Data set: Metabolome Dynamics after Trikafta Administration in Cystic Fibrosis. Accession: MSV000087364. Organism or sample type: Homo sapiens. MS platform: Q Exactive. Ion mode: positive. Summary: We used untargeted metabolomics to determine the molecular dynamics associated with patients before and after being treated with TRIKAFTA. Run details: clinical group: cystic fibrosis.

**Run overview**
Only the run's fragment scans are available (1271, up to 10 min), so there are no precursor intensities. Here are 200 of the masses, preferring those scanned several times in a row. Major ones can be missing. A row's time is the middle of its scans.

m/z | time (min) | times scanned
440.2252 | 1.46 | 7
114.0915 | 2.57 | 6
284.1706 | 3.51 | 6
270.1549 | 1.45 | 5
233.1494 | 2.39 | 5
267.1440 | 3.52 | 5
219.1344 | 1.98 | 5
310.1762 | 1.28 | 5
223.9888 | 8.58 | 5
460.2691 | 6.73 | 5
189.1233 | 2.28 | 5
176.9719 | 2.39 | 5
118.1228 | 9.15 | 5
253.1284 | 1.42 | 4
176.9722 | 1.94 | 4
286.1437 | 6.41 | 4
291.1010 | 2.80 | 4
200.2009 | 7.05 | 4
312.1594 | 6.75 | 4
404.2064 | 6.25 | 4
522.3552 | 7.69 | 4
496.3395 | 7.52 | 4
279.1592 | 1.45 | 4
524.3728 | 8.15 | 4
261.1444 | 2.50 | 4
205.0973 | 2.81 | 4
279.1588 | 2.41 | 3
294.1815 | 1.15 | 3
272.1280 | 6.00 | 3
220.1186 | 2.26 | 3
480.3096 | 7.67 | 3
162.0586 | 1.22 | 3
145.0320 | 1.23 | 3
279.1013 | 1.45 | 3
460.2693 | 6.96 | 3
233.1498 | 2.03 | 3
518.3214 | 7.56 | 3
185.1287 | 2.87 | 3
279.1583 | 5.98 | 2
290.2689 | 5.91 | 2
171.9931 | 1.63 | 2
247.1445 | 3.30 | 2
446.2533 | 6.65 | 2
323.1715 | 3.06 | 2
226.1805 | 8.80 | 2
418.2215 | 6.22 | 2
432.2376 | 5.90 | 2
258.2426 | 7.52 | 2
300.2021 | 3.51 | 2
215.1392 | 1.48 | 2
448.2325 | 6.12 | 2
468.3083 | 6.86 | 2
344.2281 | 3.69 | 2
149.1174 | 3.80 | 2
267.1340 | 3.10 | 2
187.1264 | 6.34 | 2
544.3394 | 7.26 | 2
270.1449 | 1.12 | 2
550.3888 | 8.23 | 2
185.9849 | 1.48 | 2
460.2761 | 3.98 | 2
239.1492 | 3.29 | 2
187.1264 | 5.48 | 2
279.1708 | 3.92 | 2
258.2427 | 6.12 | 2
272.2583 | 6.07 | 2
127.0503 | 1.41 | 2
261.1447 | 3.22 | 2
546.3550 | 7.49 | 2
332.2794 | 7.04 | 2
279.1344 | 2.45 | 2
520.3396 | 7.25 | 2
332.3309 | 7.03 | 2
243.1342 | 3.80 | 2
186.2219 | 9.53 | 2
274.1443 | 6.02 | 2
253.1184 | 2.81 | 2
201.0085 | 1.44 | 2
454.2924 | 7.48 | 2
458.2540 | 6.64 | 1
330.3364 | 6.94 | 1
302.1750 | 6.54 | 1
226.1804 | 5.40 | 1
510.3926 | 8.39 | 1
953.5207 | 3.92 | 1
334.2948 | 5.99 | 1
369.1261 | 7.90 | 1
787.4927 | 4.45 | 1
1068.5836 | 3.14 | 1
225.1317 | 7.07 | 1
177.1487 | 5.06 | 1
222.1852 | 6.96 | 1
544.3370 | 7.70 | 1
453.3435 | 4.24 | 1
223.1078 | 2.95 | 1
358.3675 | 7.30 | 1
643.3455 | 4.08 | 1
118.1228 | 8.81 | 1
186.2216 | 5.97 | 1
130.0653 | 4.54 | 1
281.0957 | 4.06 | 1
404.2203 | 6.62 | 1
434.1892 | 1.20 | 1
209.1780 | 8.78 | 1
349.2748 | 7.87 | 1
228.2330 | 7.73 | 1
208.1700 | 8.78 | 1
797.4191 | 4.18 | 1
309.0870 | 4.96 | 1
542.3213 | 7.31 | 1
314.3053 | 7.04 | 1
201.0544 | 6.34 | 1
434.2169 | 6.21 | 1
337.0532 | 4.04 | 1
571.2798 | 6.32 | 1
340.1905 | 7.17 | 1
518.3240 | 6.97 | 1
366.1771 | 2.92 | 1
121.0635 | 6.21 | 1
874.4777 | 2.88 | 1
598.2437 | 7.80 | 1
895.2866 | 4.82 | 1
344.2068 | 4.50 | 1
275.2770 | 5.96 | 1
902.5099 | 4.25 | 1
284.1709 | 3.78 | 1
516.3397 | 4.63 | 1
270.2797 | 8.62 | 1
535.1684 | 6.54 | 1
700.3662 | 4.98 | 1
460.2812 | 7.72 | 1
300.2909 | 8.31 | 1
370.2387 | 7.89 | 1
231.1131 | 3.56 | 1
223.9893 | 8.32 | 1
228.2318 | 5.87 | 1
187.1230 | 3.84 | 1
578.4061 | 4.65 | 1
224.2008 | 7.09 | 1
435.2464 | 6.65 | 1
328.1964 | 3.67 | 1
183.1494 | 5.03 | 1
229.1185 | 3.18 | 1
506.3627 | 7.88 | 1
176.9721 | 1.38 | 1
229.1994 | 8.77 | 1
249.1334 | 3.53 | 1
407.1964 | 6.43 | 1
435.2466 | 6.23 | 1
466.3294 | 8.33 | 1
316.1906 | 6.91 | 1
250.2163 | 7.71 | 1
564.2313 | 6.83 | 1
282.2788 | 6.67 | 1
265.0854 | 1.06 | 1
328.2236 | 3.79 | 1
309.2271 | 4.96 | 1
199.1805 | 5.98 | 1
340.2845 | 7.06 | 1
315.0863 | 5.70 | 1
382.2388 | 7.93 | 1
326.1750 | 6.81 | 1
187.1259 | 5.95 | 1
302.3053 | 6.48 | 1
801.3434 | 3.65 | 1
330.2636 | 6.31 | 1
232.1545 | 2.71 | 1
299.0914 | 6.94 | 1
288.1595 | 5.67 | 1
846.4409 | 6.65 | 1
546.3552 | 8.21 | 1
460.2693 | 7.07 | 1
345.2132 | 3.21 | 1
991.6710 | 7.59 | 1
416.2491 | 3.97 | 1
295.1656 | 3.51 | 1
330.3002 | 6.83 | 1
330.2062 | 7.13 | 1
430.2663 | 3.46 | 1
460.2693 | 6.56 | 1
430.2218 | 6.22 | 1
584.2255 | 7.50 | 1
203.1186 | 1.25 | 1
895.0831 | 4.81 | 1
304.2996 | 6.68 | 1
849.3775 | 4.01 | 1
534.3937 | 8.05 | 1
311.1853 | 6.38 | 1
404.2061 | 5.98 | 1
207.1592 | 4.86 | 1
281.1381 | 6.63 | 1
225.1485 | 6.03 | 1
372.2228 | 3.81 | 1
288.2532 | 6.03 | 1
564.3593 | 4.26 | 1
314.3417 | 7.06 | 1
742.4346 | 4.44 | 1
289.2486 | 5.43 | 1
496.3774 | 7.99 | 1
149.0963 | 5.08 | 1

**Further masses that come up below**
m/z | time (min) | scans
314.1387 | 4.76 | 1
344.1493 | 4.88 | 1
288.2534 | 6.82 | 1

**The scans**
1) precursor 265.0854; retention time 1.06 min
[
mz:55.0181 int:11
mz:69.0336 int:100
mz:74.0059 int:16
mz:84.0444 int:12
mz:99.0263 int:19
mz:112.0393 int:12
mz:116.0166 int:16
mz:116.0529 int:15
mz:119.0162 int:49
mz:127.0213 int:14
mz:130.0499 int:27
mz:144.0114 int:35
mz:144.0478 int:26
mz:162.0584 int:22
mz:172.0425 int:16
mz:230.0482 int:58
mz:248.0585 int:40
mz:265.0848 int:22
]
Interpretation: [M+H]+ of C9H16N2O5S; probably CC(CSCC(N)C(=O)NCC(=O)O)C(=O)O or a near isomer. Estimated probability 0.77. Class: Carboxylic acids and derivatives.
Peak assignments: 265.0848 C9H17N2O5S+ precursor | 248.0585 C9H14NO5S+ (NH3 lost) | 230.0482 C9H12NO4S+ (H2O + NH3 lost) | 172.0425 C7H10NO2S+ (C2H7NO3 lost) | 162.0584 C6H12NO2S+ | 144.0478 C6H10NOS+ | 144.0114 C5H6NO2S+ | 130.0499 C5H8NO3+ | 127.0213 C6H7OS+ | 119.0162 C4H7O2S+ | 116.0529 C5H10NS+ | 116.0166 C4H6NOS+ | 112.0393 C5H6NO2+ | 99.0263 C5H7S+ | 84.0444 C4H6NO+ | 74.0059 C2H4NS+ | 69.0336 C4H5O+ | 55.0181 C3H3O+

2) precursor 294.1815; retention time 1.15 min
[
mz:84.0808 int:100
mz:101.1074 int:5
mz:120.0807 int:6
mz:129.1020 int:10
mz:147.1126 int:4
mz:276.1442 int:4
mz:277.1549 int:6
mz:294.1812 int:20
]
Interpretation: Tentatively Lysylphenylalanine, NCCCCC(N)C(=O)NC(Cc1ccccc1)C(=O)O or a related isomer (C15H23N3O3, [M+H]+). Estimated probability 0.59. Class: Carboxylic acids and derivatives.
Peak assignments: 294.1812 C15H24N3O3+ precursor | 277.1549 C15H21N2O3+ (NH3 lost) | 129.1020 C6H13N2O+ | 120.0807 C8H10N+ | 101.1074 C5H13N2+ | 84.0808 C5H10N+

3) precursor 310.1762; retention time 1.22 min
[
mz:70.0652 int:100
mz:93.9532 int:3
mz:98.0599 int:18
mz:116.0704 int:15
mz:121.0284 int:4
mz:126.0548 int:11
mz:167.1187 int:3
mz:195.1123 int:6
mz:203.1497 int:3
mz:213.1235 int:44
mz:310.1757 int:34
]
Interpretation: [M+H]+ of C15H23N3O4; probably Pro-Pro-Pro, O=C(O)C1CCCN1C(=O)C1CCCN1C(=O)C1CCCN1 or a near isomer. Estimated probability 0.79. Class: Polypeptides.
Peak assignments: 310.1757 C15H24N3O4+ precursor | 213.1235 C10H17N2O3+ (C5H7NO lost) | 195.1123 C10H15N2O2+ | 126.0548 C6H8NO2+ | 121.0284 C7H5O2+ | 116.0704 C5H10NO2+ | 98.0599 C5H8NO+ | 70.0652 C4H8N+

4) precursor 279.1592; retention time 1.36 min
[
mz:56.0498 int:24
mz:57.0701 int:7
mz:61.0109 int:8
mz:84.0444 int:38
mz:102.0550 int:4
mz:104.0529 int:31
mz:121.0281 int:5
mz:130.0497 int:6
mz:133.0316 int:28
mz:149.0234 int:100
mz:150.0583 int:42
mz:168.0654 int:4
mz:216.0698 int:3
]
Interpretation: [M+H]+ of C16H22O4; probably Dibutyl phthalate, CCCCOC(=O)c1ccccc1C(=O)OCCCC or a near isomer. Much of the strong signal is not assigned to this ion.

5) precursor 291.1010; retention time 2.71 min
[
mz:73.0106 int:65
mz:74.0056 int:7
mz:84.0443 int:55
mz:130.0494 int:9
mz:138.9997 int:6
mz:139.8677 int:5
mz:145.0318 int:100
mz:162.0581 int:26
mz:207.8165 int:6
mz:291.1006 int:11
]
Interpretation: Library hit: Glutamyl-S-allylcysteine; C11H18N2O5S; [M+H]+; C=CCSCC(NC(=O)CCC(N)C(=O)O)C(=O)O. (Carboxylic acids and derivatives).
Peak assignments: 291.1006 C11H19N2O5S+ precursor | 162.0581 C6H12NO2S+ (*NC(CSCC=C)C(=O)O) | 145.0318 C6H9O2S+ (*C(CSCC=C)C(=O)O) | 130.0494 C5H8NO3+ (*C(=O)CCC(N)C(=O)O) | 84.0443 C4H6NO+ | 74.0056 C2H4NS+ | 73.0106 C3H5S+

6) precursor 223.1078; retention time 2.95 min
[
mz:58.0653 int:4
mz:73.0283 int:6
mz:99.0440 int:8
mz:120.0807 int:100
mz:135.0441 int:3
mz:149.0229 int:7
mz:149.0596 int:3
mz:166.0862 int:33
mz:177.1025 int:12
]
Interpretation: Tentative: Glycyl-L-phenylalanine (C11H14N2O3, [M+H]+), c1cccc(CC(NC(=O)CN)C(=O)O)c1, or a close isomer. Belongs to Carboxylic acids and derivatives.
Peak assignments: 177.1025 C10H13N2O+ (CH2O2 lost) | 166.0862 C9H12NO2+ (C2H3NO lost) | 149.0596 C9H9O2+ (C2H6N2O lost) | 120.0807 C8H10N+ | 58.0653 C3H8N+

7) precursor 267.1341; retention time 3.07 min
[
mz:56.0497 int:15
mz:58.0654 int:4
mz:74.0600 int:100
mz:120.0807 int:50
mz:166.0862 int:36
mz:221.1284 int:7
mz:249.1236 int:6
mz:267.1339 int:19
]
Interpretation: Putatively H-Thr-Phe-OH (C13H18N2O4, [M+H]+): CC(O)C(N)C(=O)NC(Cc1ccccc1)C(=O)O. Class: Carboxylic acids and derivatives.
Peak assignments: 267.1339 C13H19N2O4+ precursor | 249.1236 C13H17N2O3+ (H2O lost) | 221.1284 C12H17N2O2+ (CH2O2 lost) | 166.0862 C9H12NO2+ (*NC(Cc1ccccc1)C(=O)O) | 120.0807 C8H10N+ phenylalanine immonium | 74.0600 C3H8NO+ | 58.0654 C3H8N+ | 56.0497 C3H6N+

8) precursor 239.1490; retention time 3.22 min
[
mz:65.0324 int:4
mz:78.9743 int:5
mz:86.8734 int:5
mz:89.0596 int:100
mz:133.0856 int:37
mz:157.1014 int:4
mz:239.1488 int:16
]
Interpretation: [M+H]+ of C10H22O6, probably pentaethylene glycol, OCCOCCOCCOCCOCCO. Estimated probability 0.87. Class: Organooxygen compounds.
Structure candidates for C10H22O6 [M+H]+, most likely first: pentaethylene glycol, OCCOCCOCCOCCOCCO, p=0.87 | something else, p=0.13
Peak assignments: 239.1488 C10H23O6+ precursor | 133.0856 C6H13O3+ (*CCOCCOCCO) | 89.0596 C4H9O2+ (*CCOCCO)

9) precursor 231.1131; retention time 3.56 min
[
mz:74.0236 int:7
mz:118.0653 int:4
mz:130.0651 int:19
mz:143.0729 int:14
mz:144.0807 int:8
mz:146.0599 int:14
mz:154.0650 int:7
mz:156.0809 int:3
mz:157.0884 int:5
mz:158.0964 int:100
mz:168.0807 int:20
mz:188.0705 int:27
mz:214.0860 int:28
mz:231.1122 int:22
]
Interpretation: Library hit: Tetrahydroharman-3-carboxylic acid; C13H14N2O2; [M+H]+; CC1NC(C(=O)O)Cc2c1[nH]c1ccccc21. Class: Alkaloids and derivatives > Harmala alkaloids.
Peak assignments: 231.1122 C13H15N2O2+ precursor | 214.0860 C13H12NO2+ (NH3 lost) | 188.0705 C11H10NO2+ (C2H5N lost) | 168.0807 C12H10N+ (CH5NO2 lost) | 158.0964 C11H12N+ (C2H3NO2 lost) | 156.0809 C11H10N+ (C2H5NO2 lost) | 154.0650 C11H8N+ (C2H7NO2 lost) | 146.0599 C9H8NO+ (C4H7NO lost) | 144.0807 C10H10N+ (C3H5NO2 lost) | 143.0729 C10H9N+• | 130.0651 C9H8N+ indolylmethyl (quinolinium) | 118.0653 C8H8N+ | 74.0236 C2H4NO2+

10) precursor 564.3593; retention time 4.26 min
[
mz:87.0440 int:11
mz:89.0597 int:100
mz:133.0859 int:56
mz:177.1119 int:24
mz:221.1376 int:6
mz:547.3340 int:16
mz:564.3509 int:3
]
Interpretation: Tentative: dodecaethylene glycol (C24H50O13, [M+NH4]+), OCCOCCOCCOCCOCCOCCOCCOCCOCCOCCOCCOCCO, or a close isomer. Compound class: Organooxygen compounds.
Peak assignments: 547.3340 C24H51O13+ (NH3 lost) | 221.1376 C10H21O5+ | 177.1119 C8H17O4+ | 133.0859 C6H13O3+ | 89.0597 C4H9O2+ | 87.0440 C4H7O2+

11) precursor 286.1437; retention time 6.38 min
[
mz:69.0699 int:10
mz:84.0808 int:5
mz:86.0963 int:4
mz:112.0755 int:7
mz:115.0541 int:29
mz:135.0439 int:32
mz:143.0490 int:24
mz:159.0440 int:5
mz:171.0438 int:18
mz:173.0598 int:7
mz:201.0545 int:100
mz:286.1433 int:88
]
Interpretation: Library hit: Piperine; C17H19NO3; [M+H]+; O=C(C=CC=Cc1ccc2c(c1)OCO2)N1CCCCC1. Compound class: Alkaloids and derivatives.
Peak assignments: 286.1433 C17H20NO3+ precursor | 201.0545 C12H9O3+ (*C(=O)C=CC=Cc1ccc2c(c1)OCO2) | 173.0598 C11H9O2+ (*C=CC=Cc1ccc2c(c1)OCO2) | 171.0438 C11H7O2+ | 159.0440 C10H7O2+ | 143.0490 C10H7O+ | 135.0439 C8H7O2+ | 115.0541 C9H7+ | 112.0755 C6H10NO+ (*C(=O)N1CCCCC1) | 86.0963 C5H12N+ (*N1CCCCC1) | 84.0808 C5H10N+ tetrahydropyridinium (piperidine type) | 69.0699 C5H9+

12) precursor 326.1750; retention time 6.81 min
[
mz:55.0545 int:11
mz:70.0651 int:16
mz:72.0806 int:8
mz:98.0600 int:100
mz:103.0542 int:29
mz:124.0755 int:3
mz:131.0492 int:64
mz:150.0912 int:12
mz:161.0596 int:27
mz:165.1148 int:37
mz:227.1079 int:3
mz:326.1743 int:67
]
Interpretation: [M+H]+ of C20H23NO3, probably O=C(C=CC=CCCC=Cc1ccc2c(c1)OCO2)N1CCCC1. Estimated probability 0.71. Class: Benzodioxoles.
Structure candidates for C20H23NO3 [M+H]+, most likely first: O=C(C=CC=CCCC=Cc1ccc2c(c1)OCO2)N1CCCC1, p=0.71 | something else, p=0.29
Peak assignments: 326.1743 C20H24NO3+ precursor | 165.1148 C10H15NO+• | 161.0596 C10H9O2+ (*CC=Cc1ccc2c(c1)OCO2) | 150.0912 C9H12NO+ (*C=CC=CC(=O)N1CCCC1) | 131.0492 C9H7O+ | 103.0542 C8H7+ | 98.0600 C5H8NO+ (*C(=O)N1CCCC1) | 72.0806 C4H10N+ (*N1CCCC1) | 70.0651 C4H8N+ pyrrolinium (proline/pyrrolidine immonium) | 55.0545 C4H7+

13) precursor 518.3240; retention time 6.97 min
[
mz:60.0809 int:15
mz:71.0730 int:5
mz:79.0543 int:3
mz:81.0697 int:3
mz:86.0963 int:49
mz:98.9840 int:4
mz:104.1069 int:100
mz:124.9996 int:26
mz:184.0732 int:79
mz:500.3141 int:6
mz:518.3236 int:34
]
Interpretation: Fragments are those of a lysophosphatidylcholine. Mass fits LPC 18:3, C26H48NO7P, as [M+H]+. Double-bond position and branching are not determined.
Peak assignments: 518.3236 C26H49NO7P+ precursor | 500.3141 C26H47NO6P+ (H2O lost) | 184.0732 C5H15NO4P+ | 124.9996 C2H6O4P+ | 104.1069 C5H14NO+ | 98.9840 H4O4P+ | 86.0963 C5H12N+ | 60.0809 C3H10N+

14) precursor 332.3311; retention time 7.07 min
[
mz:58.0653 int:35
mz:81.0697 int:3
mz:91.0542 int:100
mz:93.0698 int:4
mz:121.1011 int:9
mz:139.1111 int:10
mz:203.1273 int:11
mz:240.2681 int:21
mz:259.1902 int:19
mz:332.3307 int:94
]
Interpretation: Benzyl-dimethyl-tetradecylammonium, CCCCCCCCCCCCCC[N+](C)(C)Cc1ccccc1 or a close isomer (C23H42N, [M]+). Estimated probability 0.98. Class: Benzene and substituted derivatives.
Peak assignments: 332.3307 C23H42N+ precursor | 240.2681 C16H34N+ (C7H8 lost) | 121.1011 C9H13+ | 93.0698 C7H9+ | 91.0542 C7H7+ | 58.0653 C3H8N+

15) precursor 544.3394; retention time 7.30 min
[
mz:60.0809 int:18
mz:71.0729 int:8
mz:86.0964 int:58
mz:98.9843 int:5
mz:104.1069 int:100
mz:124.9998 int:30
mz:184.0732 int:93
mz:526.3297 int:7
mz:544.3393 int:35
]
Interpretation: Lipid: LPC 20:4 (C28H50NO7P, [M+H]+).
Peak assignments: 544.3393 C28H51NO7P+ precursor | 526.3297 C28H49NO6P+ (H2O lost) | 184.0732 C5H15NO4P+ | 124.9998 C2H6O4P+ | 104.1069 C5H14NO+ | 98.9843 H4O4P+ | 86.0964 C5H12N+ | 60.0809 C3H10N+

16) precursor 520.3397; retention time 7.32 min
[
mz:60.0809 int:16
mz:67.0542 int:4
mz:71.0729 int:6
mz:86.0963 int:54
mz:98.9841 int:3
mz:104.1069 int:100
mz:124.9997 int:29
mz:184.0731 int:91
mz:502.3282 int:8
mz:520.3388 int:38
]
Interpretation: Fragments are those of a lysophosphatidylcholine. Mass fits LPC 18:2, C26H50NO7P, as [M+H]+. The chain is known only by its carbons and double bonds.
Peak assignments: 520.3388 C26H51NO7P+ precursor | 502.3282 C26H49NO6P+ (H2O lost) | 184.0731 C5H15NO4P+ | 124.9997 C2H6O4P+ | 104.1069 C5H14NO+ | 86.0963 C5H12N+ | 60.0809 C3H10N+

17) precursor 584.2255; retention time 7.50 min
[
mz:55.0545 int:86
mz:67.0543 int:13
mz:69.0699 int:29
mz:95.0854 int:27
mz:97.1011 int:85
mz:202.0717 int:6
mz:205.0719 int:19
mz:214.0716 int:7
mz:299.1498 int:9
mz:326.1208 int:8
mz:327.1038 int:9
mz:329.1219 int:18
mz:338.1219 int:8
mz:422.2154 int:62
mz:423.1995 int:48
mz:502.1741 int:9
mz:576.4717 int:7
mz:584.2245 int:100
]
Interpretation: Tentatively CC1CN(c2nc(-n3ccc(OCC(C)(C)C(F)(F)F)n3)ccc2C(=O)NS(=O)(=O)c2cnn(C)c2)C(C)(C)C1 (C25H32F3N7O4S, [M+H]+). Estimated probability 0.52. Class: Pyridines and derivatives.
Structure candidates for C25H32F3N7O4S [M+H]+, most likely first: CC1CN(c2nc(-n3ccc(OCC(C)(C)C(F)(F)F)n3)ccc2C(=O)NS(=O)(=O)c2cnn(C)c2)C(C)(C)C1, p=0.52 | Cc1[nH]ncc1S(=O)(=O)NC(=O)c1ccc(-n2ccc(OCC(C)(C)C(F)(F)F)n2)nc1N1CC(C)CC1(C)C, p=0.28 | something else, p=0.20
Peak assignments: 584.2245 C25H33F3N7O4S+ precursor | 97.1011 C7H13+ | 95.0854 C7H11+ | 69.0699 C5H9+ | 67.0543 C5H7+ | 55.0545 C4H7+

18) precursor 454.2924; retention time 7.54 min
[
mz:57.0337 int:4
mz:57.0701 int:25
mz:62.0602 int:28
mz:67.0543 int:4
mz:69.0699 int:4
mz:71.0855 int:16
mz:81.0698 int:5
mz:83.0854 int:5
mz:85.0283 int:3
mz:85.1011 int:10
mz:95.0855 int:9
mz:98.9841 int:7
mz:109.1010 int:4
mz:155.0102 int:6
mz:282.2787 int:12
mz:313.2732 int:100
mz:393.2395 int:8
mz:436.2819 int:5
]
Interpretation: [M+H]+ of LPE 16:0, C21H44NO7P (rule-based lipid annotation).
Peak assignments: 436.2819 C21H43NO6P+ (H2O lost) | 393.2395 C19H38O6P+ (C2H7NO lost) | 313.2732 C19H37O3+ | 282.2787 C18H36NO+ | 155.0102 C3H8O5P+ | 109.1010 C8H13+ | 98.9841 H4O4P+ | 95.0855 C7H11+ | 85.1011 C6H13+ | 83.0854 C6H11+ | 81.0698 C6H9+ | 71.0855 C5H11+ | 62.0602 C2H8NO+ | 57.0701 C4H9+ | 57.0337 C3H5O+

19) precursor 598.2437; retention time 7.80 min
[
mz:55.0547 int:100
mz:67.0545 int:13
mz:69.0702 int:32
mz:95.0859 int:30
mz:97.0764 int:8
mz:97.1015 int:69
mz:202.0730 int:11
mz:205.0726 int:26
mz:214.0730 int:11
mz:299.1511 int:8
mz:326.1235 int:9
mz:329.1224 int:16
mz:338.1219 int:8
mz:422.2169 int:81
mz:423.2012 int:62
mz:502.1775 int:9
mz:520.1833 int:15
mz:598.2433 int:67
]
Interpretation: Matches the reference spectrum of Elexacaftor. Formula C26H34F3N7O4S, ion [M+H]+, structure Cc1nn(C)cc1S(=O)(=O)NC(=O)c1ccc(-n2ccc(OCC(C)(C)C(F)(F)F)n2)nc1N1CC(C)CC1(C)C.
Peak assignments: 598.2433 C26H35F3N7O4S+ precursor | 520.1833 C24H28F2N5O4S+ (C2H7FN2 lost) | 97.1015 C7H13+ | 97.0764 C5H9N2+ (*c1cn(C)nc1C) | 95.0859 C7H11+ | 69.0702 C5H9+ | 67.0545 C5H7+ | 55.0547 C4H7+

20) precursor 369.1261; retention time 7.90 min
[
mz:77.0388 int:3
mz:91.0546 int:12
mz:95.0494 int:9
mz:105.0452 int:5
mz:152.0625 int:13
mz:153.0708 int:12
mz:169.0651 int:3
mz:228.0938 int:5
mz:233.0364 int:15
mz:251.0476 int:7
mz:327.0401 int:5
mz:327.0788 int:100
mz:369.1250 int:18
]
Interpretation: Tentatively diphenyl (4-propan-2-ylphenyl) phosphate, CC(C)c1ccc(OP(=O)(Oc2ccccc2)Oc2ccccc2)cc1 or a related isomer (C21H21O4P, [M+H]+). Estimated probability 0.51. Class: Organic phosphoric acids and derivatives.
Peak assignments: 369.1250 C21H22O4P+ precursor | 327.0788 C18H16O4P+ (C3H6 lost) | 251.0476 C12H12O4P+ | 233.0364 C12H10O3P+ | 152.0625 C12H8+• | 95.0494 C6H7O+ | 91.0546 C7H7+

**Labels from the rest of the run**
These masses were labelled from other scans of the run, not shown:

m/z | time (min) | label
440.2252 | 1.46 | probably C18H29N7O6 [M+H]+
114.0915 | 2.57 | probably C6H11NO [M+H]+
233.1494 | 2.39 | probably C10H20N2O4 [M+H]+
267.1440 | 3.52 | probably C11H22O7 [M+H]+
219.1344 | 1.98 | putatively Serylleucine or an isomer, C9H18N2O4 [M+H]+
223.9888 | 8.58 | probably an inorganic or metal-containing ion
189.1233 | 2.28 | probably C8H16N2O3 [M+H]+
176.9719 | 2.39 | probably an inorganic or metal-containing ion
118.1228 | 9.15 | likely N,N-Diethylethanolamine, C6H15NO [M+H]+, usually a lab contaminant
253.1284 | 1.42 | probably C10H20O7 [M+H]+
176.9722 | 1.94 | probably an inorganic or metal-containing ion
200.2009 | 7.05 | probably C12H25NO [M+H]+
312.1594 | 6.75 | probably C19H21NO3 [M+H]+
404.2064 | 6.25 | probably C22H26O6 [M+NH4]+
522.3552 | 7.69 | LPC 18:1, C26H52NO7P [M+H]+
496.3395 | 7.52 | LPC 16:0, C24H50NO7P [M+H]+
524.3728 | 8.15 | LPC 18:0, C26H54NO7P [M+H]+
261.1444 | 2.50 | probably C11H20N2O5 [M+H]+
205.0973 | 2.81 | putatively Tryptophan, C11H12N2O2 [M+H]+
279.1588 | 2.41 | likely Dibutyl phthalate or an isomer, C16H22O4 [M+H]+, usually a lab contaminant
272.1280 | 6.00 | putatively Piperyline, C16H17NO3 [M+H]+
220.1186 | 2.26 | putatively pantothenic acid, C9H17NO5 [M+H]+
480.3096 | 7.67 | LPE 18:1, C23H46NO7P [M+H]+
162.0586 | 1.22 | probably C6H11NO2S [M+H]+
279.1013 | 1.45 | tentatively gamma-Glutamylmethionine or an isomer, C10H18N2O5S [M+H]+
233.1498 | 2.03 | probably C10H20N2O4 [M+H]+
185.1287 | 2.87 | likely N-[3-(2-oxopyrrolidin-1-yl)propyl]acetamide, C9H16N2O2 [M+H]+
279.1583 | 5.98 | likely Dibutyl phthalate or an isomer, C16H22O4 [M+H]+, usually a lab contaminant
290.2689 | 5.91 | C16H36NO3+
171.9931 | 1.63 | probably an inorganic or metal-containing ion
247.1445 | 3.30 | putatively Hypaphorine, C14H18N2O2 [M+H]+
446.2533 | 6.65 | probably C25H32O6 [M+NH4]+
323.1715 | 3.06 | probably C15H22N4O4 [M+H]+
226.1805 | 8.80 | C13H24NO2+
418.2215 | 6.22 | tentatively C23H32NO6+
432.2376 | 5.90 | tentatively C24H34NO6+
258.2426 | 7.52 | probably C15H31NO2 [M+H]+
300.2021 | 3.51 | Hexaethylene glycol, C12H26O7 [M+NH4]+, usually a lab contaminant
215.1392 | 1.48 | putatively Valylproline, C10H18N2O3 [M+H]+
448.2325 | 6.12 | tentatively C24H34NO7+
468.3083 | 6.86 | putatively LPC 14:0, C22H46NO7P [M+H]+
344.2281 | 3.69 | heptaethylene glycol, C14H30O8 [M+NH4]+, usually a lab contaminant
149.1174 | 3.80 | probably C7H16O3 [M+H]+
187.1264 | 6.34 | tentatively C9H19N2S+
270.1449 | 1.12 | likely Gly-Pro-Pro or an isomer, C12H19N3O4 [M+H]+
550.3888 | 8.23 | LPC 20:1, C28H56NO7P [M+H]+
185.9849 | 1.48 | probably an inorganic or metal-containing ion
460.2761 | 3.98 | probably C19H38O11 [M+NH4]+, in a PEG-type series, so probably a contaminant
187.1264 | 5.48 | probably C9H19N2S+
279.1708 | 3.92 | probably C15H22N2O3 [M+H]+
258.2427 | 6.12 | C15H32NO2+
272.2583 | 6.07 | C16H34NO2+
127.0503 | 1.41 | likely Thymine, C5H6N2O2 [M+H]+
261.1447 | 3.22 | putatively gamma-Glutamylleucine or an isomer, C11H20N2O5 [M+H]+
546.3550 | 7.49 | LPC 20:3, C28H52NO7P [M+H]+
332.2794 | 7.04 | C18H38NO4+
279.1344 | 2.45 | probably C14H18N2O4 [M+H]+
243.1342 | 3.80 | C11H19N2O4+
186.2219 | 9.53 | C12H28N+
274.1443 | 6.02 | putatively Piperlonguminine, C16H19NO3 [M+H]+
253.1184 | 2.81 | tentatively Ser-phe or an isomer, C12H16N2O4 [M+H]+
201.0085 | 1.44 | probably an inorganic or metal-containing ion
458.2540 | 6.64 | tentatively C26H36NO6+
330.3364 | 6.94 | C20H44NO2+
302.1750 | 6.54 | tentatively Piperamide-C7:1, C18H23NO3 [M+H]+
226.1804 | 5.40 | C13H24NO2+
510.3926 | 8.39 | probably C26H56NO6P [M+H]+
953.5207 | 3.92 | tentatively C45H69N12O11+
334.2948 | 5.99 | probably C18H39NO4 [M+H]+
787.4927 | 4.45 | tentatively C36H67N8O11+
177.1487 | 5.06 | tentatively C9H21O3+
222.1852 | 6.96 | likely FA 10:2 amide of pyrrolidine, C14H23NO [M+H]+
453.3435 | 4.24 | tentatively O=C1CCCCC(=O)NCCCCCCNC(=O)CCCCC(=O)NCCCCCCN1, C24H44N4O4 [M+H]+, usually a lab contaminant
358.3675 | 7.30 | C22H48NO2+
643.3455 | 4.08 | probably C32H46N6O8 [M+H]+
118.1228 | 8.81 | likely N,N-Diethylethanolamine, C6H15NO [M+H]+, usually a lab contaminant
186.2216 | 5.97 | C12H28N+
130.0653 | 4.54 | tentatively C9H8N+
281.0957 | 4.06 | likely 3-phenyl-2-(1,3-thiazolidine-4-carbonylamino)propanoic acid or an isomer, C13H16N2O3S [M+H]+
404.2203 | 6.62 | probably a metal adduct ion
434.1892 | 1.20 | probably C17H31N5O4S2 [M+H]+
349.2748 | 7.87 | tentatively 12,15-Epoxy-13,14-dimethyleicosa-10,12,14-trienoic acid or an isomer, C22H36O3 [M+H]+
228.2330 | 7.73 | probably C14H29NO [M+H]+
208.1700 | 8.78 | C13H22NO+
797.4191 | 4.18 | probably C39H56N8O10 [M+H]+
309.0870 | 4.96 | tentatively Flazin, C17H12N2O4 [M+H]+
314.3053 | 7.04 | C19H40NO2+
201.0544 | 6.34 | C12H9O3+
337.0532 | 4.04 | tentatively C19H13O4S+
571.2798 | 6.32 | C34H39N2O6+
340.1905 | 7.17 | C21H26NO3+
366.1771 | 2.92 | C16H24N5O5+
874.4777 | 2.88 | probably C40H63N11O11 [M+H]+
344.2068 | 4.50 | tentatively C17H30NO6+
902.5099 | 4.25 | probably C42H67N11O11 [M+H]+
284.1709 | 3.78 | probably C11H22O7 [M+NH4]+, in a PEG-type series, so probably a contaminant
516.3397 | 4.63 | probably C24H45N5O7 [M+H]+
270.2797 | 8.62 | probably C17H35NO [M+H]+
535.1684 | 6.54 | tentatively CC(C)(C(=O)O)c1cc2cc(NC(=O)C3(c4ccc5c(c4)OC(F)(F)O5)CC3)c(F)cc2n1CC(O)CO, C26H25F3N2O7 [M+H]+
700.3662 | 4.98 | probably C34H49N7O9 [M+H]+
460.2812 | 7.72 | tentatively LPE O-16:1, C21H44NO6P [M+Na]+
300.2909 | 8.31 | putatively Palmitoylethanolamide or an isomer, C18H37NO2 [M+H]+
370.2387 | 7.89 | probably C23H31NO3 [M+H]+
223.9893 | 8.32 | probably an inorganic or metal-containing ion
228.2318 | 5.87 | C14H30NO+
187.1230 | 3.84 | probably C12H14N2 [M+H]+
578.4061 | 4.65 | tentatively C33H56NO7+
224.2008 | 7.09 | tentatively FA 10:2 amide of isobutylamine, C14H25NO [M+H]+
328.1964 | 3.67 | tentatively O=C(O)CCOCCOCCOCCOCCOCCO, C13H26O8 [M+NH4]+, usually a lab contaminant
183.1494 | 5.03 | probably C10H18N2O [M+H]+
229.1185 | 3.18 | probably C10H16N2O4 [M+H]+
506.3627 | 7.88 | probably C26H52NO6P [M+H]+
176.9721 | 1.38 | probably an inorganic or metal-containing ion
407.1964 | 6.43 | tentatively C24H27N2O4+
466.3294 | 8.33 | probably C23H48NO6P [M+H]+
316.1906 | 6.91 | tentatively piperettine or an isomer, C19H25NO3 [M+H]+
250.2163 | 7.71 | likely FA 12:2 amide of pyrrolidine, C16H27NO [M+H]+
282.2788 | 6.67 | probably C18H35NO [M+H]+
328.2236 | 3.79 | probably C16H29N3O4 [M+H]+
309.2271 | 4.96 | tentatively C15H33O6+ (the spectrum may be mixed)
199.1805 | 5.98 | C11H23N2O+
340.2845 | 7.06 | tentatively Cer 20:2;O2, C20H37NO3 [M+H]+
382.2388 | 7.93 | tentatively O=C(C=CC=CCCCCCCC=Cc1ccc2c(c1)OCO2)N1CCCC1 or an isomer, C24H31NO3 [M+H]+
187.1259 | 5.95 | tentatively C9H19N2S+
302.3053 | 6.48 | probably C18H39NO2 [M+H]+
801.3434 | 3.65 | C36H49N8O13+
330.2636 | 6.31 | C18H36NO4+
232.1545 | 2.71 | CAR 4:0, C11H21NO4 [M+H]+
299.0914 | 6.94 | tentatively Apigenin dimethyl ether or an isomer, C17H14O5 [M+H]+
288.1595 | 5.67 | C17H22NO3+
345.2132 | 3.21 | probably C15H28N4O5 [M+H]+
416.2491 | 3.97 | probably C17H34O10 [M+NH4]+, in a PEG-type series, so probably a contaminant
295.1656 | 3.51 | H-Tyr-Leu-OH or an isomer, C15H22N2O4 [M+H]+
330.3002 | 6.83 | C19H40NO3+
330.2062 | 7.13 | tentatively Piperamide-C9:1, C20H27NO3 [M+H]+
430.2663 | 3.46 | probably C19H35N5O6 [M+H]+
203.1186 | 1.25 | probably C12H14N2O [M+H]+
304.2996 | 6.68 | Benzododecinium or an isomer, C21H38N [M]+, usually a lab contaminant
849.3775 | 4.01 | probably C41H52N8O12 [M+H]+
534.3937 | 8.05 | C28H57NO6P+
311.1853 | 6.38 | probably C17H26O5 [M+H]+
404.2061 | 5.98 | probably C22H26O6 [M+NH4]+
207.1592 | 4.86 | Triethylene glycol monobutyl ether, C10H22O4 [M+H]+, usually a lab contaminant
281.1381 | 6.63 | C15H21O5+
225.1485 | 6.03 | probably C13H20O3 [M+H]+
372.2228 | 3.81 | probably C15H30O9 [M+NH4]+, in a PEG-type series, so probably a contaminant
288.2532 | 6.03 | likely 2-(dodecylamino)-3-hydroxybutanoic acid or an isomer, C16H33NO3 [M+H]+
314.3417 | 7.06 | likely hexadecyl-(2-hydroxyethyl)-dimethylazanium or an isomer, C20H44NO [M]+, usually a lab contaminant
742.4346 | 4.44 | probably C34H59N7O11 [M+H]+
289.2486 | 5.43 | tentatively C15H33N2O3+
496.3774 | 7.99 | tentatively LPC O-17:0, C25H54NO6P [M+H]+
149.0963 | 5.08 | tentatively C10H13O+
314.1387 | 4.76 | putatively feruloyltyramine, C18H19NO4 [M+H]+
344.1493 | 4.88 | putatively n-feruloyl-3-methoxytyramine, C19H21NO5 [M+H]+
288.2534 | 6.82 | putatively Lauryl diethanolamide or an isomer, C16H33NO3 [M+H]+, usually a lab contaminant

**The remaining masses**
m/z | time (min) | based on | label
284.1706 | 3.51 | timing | probably [M+NH4]+ of the molecule that gives 267.1440 (C11H22O7)
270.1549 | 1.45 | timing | probably [M+NH4]+ of the molecule that gives 253.1284 (C10H20O7)
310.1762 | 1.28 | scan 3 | likely Pro-Pro-Pro or an isomer, C15H23N3O4 [M+H]+
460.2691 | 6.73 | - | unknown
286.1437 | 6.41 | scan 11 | putatively Piperine, C17H19NO3 [M+H]+
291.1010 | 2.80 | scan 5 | putatively Glutamyl-S-allylcysteine, C11H18N2O5S [M+H]+
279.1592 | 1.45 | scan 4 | likely Dibutyl phthalate or an isomer, C16H22O4 [M+H]+ (the spectrum may be mixed), usually a lab contaminant
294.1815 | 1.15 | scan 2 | tentatively Lysylphenylalanine or an isomer, C15H23N3O3 [M+H]+
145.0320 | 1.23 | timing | probably [M+H-NH3]+ of the molecule that gives 162.0586 (C6H11NO2S)
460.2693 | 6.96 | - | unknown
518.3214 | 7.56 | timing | probably [M+Na]+ of the molecule that gives 496.3395 (LPC 16:0)
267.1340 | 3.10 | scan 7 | putatively H-Thr-Phe-OH, C13H18N2O4 [M+H]+
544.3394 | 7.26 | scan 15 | LPC 20:4, C28H50NO7P [M+H]+
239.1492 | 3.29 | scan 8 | likely pentaethylene glycol, C10H22O6 [M+H]+, usually a lab contaminant
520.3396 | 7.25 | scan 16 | LPC 18:2, C26H50NO7P [M+H]+
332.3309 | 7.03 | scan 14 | Benzyl-dimethyl-tetradecylammonium or an isomer, C23H42N [M]+, usually a lab contaminant
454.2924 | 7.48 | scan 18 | LPE 16:0, C21H44NO7P [M+H]+
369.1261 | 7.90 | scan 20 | tentatively diphenyl (4-propan-2-ylphenyl) phosphate or an isomer, C21H21O4P [M+H]+, usually a lab contaminant
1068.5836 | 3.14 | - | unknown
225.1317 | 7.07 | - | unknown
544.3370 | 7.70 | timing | probably [M+Na]+ of the molecule that gives 522.3552 (LPC 18:1)
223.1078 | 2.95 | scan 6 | tentatively Glycyl-L-phenylalanine or an isomer, C11H14N2O3 [M+H]+
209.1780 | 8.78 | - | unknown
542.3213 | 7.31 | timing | probably [M+Na]+ of the molecule that gives 520.3396 (LPC 18:2)
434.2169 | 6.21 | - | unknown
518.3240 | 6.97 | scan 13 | LPC 18:3, C26H48NO7P [M+H]+
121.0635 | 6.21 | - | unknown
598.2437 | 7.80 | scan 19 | putatively Elexacaftor, C26H34F3N7O4S [M+H]+
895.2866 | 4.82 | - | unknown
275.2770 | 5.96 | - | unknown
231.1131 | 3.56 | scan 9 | putatively Tetrahydroharman-3-carboxylic acid, C13H14N2O2 [M+H]+
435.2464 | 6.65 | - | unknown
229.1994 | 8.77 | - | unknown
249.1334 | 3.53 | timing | probably [M+H-H2O]+ of the molecule that gives 267.1440 (C11H22O7)
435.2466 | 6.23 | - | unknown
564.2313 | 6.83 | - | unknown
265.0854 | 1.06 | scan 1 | likely CC(CSCC(N)C(=O)NCC(=O)O)C(=O)O or an isomer, C9H16N2O5S [M+H]+
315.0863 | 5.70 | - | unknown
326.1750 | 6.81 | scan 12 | likely O=C(C=CC=CCCC=Cc1ccc2c(c1)OCO2)N1CCCC1, C20H23NO3 [M+H]+
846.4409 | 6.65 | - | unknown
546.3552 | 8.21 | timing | probably [M+Na]+ of the molecule that gives 524.3728 (LPC 18:0)
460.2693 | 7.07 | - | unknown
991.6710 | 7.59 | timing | probably [2M+H]+ of the molecule that gives 496.3395 (LPC 16:0)
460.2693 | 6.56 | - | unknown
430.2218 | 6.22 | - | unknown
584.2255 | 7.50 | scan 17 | tentatively CC1CN(c2nc(-n3ccc(OCC(C)(C)C(F)(F)F)n3)ccc2C(=O)NS(=O)(=O)c2cnn(C)c2)C(C)(C)C1, C25H32F3N7O4S [M+H]+
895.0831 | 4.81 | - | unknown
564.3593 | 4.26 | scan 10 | tentatively dodecaethylene glycol or an isomer, C24H50O13 [M+NH4]+, usually a lab contaminant

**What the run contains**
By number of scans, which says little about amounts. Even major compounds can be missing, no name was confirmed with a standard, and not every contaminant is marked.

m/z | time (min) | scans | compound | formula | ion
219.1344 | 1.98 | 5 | putatively Serylleucine or an isomer | C9H18N2O4 | [M+H]+
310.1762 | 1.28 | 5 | likely Pro-Pro-Pro or an isomer | C15H23N3O4 | [M+H]+
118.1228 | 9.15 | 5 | likely N,N-Diethylethanolamine, usually a lab contaminant | C6H15NO | [M+H]+
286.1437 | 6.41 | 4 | putatively Piperine | C17H19NO3 | [M+H]+
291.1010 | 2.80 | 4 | putatively Glutamyl-S-allylcysteine | C11H18N2O5S | [M+H]+
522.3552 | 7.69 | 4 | LPC 18:1 | C26H52NO7P | [M+H]+
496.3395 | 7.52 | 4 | LPC 16:0 | C24H50NO7P | [M+H]+
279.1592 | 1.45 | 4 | likely Dibutyl phthalate or an isomer (the spectrum may be mixed), usually a lab contaminant | C16H22O4 | [M+H]+
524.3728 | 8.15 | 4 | LPC 18:0 | C26H54NO7P | [M+H]+
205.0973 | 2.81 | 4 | putatively Tryptophan | C11H12N2O2 | [M+H]+
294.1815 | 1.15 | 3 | tentatively Lysylphenylalanine or an isomer | C15H23N3O3 | [M+H]+
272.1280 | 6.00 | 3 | putatively Piperyline | C16H17NO3 | [M+H]+
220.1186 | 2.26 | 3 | putatively pantothenic acid | C9H17NO5 | [M+H]+
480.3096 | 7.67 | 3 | LPE 18:1 | C23H46NO7P | [M+H]+
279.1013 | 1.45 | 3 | tentatively gamma-Glutamylmethionine or an isomer | C10H18N2O5S | [M+H]+
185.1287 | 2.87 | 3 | likely N-[3-(2-oxopyrrolidin-1-yl)propyl]acetamide | C9H16N2O2 | [M+H]+
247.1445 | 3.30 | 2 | putatively Hypaphorine | C14H18N2O2 | [M+H]+
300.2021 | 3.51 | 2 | Hexaethylene glycol, usually a lab contaminant | C12H26O7 | [M+NH4]+
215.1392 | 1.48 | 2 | putatively Valylproline | C10H18N2O3 | [M+H]+
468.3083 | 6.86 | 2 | putatively LPC 14:0 | C22H46NO7P | [M+H]+
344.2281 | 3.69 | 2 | heptaethylene glycol, usually a lab contaminant | C14H30O8 | [M+NH4]+
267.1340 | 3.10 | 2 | putatively H-Thr-Phe-OH | C13H18N2O4 | [M+H]+
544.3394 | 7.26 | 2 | LPC 20:4 | C28H50NO7P | [M+H]+
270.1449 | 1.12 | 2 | likely Gly-Pro-Pro or an isomer | C12H19N3O4 | [M+H]+
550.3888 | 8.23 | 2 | LPC 20:1 | C28H56NO7P | [M+H]+
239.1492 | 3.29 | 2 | likely pentaethylene glycol, usually a lab contaminant | C10H22O6 | [M+H]+
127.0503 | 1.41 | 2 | likely Thymine | C5H6N2O2 | [M+H]+
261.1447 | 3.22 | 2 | putatively gamma-Glutamylleucine or an isomer | C11H20N2O5 | [M+H]+
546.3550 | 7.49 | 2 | LPC 20:3 | C28H52NO7P | [M+H]+
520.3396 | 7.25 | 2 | LPC 18:2 | C26H50NO7P | [M+H]+
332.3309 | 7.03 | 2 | Benzyl-dimethyl-tetradecylammonium or an isomer, usually a lab contaminant | C23H42N | [M]+
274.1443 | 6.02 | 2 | putatively Piperlonguminine | C16H19NO3 | [M+H]+
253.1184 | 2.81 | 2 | tentatively Ser-phe or an isomer | C12H16N2O4 | [M+H]+
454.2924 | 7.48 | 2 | LPE 16:0 | C21H44NO7P | [M+H]+
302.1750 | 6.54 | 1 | tentatively Piperamide-C7:1 | C18H23NO3 | [M+H]+
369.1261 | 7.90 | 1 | tentatively diphenyl (4-propan-2-ylphenyl) phosphate or an isomer, usually a lab contaminant | C21H21O4P | [M+H]+
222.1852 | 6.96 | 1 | likely FA 10:2 amide of pyrrolidine | C14H23NO | [M+H]+
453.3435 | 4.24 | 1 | tentatively O=C1CCCCC(=O)NCCCCCCNC(=O)CCCCC(=O)NCCCCCCN1, usually a lab contaminant | C24H44N4O4 | [M+H]+
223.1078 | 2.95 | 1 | tentatively Glycyl-L-phenylalanine or an isomer | C11H14N2O3 | [M+H]+
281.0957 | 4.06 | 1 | likely 3-phenyl-2-(1,3-thiazolidine-4-carbonylamino)propanoic acid or an isomer | C13H16N2O3S | [M+H]+
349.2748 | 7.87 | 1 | tentatively 12,15-Epoxy-13,14-dimethyleicosa-10,12,14-trienoic acid or an isomer | C22H36O3 | [M+H]+
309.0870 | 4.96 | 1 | tentatively Flazin | C17H12N2O4 | [M+H]+
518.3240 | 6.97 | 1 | LPC 18:3 | C26H48NO7P | [M+H]+
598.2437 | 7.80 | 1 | putatively Elexacaftor | C26H34F3N7O4S | [M+H]+
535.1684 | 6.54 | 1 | tentatively CC(C)(C(=O)O)c1cc2cc(NC(=O)C3(c4ccc5c(c4)OC(F)(F)O5)CC3)c(F)cc2n1CC(O)CO | C26H25F3N2O7 | [M+H]+
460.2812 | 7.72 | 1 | tentatively LPE O-16:1 | C21H44NO6P | [M+Na]+
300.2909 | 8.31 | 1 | putatively Palmitoylethanolamide or an isomer | C18H37NO2 | [M+H]+
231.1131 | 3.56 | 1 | putatively Tetrahydroharman-3-carboxylic acid | C13H14N2O2 | [M+H]+
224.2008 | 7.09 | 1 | tentatively FA 10:2 amide of isobutylamine | C14H25NO | [M+H]+
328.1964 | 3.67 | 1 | tentatively O=C(O)CCOCCOCCOCCOCCOCCO, usually a lab contaminant | C13H26O8 | [M+NH4]+
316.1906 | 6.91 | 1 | tentatively piperettine or an isomer | C19H25NO3 | [M+H]+
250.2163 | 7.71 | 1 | likely FA 12:2 amide of pyrrolidine | C16H27NO | [M+H]+
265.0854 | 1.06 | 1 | likely CC(CSCC(N)C(=O)NCC(=O)O)C(=O)O or an isomer | C9H16N2O5S | [M+H]+
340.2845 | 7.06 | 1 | tentatively Cer 20:2;O2 | C20H37NO3 | [M+H]+
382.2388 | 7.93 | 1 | tentatively O=C(C=CC=CCCCCCCC=Cc1ccc2c(c1)OCO2)N1CCCC1 or an isomer | C24H31NO3 | [M+H]+
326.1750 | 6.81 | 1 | likely O=C(C=CC=CCCC=Cc1ccc2c(c1)OCO2)N1CCCC1 | C20H23NO3 | [M+H]+
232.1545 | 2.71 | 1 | CAR 4:0 | C11H21NO4 | [M+H]+
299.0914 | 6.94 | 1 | tentatively Apigenin dimethyl ether or an isomer | C17H14O5 | [M+H]+
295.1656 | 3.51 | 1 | H-Tyr-Leu-OH or an isomer | C15H22N2O4 | [M+H]+
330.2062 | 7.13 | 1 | tentatively Piperamide-C9:1 | C20H27NO3 | [M+H]+
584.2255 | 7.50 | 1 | tentatively CC1CN(c2nc(-n3ccc(OCC(C)(C)C(F)(F)F)n3)ccc2C(=O)NS(=O)(=O)c2cnn(C)c2)C(C)(C)C1 | C25H32F3N7O4S | [M+H]+
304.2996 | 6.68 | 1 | Benzododecinium or an isomer, usually a lab contaminant | C21H38N | [M]+
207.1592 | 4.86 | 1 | Triethylene glycol monobutyl ether, usually a lab contaminant | C10H22O4 | [M+H]+
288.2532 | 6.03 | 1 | likely 2-(dodecylamino)-3-hydroxybutanoic acid or an isomer | C16H33NO3 | [M+H]+
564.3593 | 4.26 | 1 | tentatively dodecaethylene glycol or an isomer, usually a lab contaminant | C24H50O13 | [M+NH4]+
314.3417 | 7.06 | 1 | likely hexadecyl-(2-hydroxyethyl)-dimethylazanium or an isomer, usually a lab contaminant | C20H44NO | [M]+
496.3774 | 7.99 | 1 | tentatively LPC O-17:0 | C25H54NO6P | [M+H]+
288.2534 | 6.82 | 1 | putatively Lauryl diethanolamide or an isomer, usually a lab contaminant | C16H33NO3 | [M+H]+
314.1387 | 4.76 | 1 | putatively feruloyltyramine | C18H19NO4 | [M+H]+
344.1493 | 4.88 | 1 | putatively n-feruloyl-3-methoxytyramine | C19H21NO5 | [M+H]+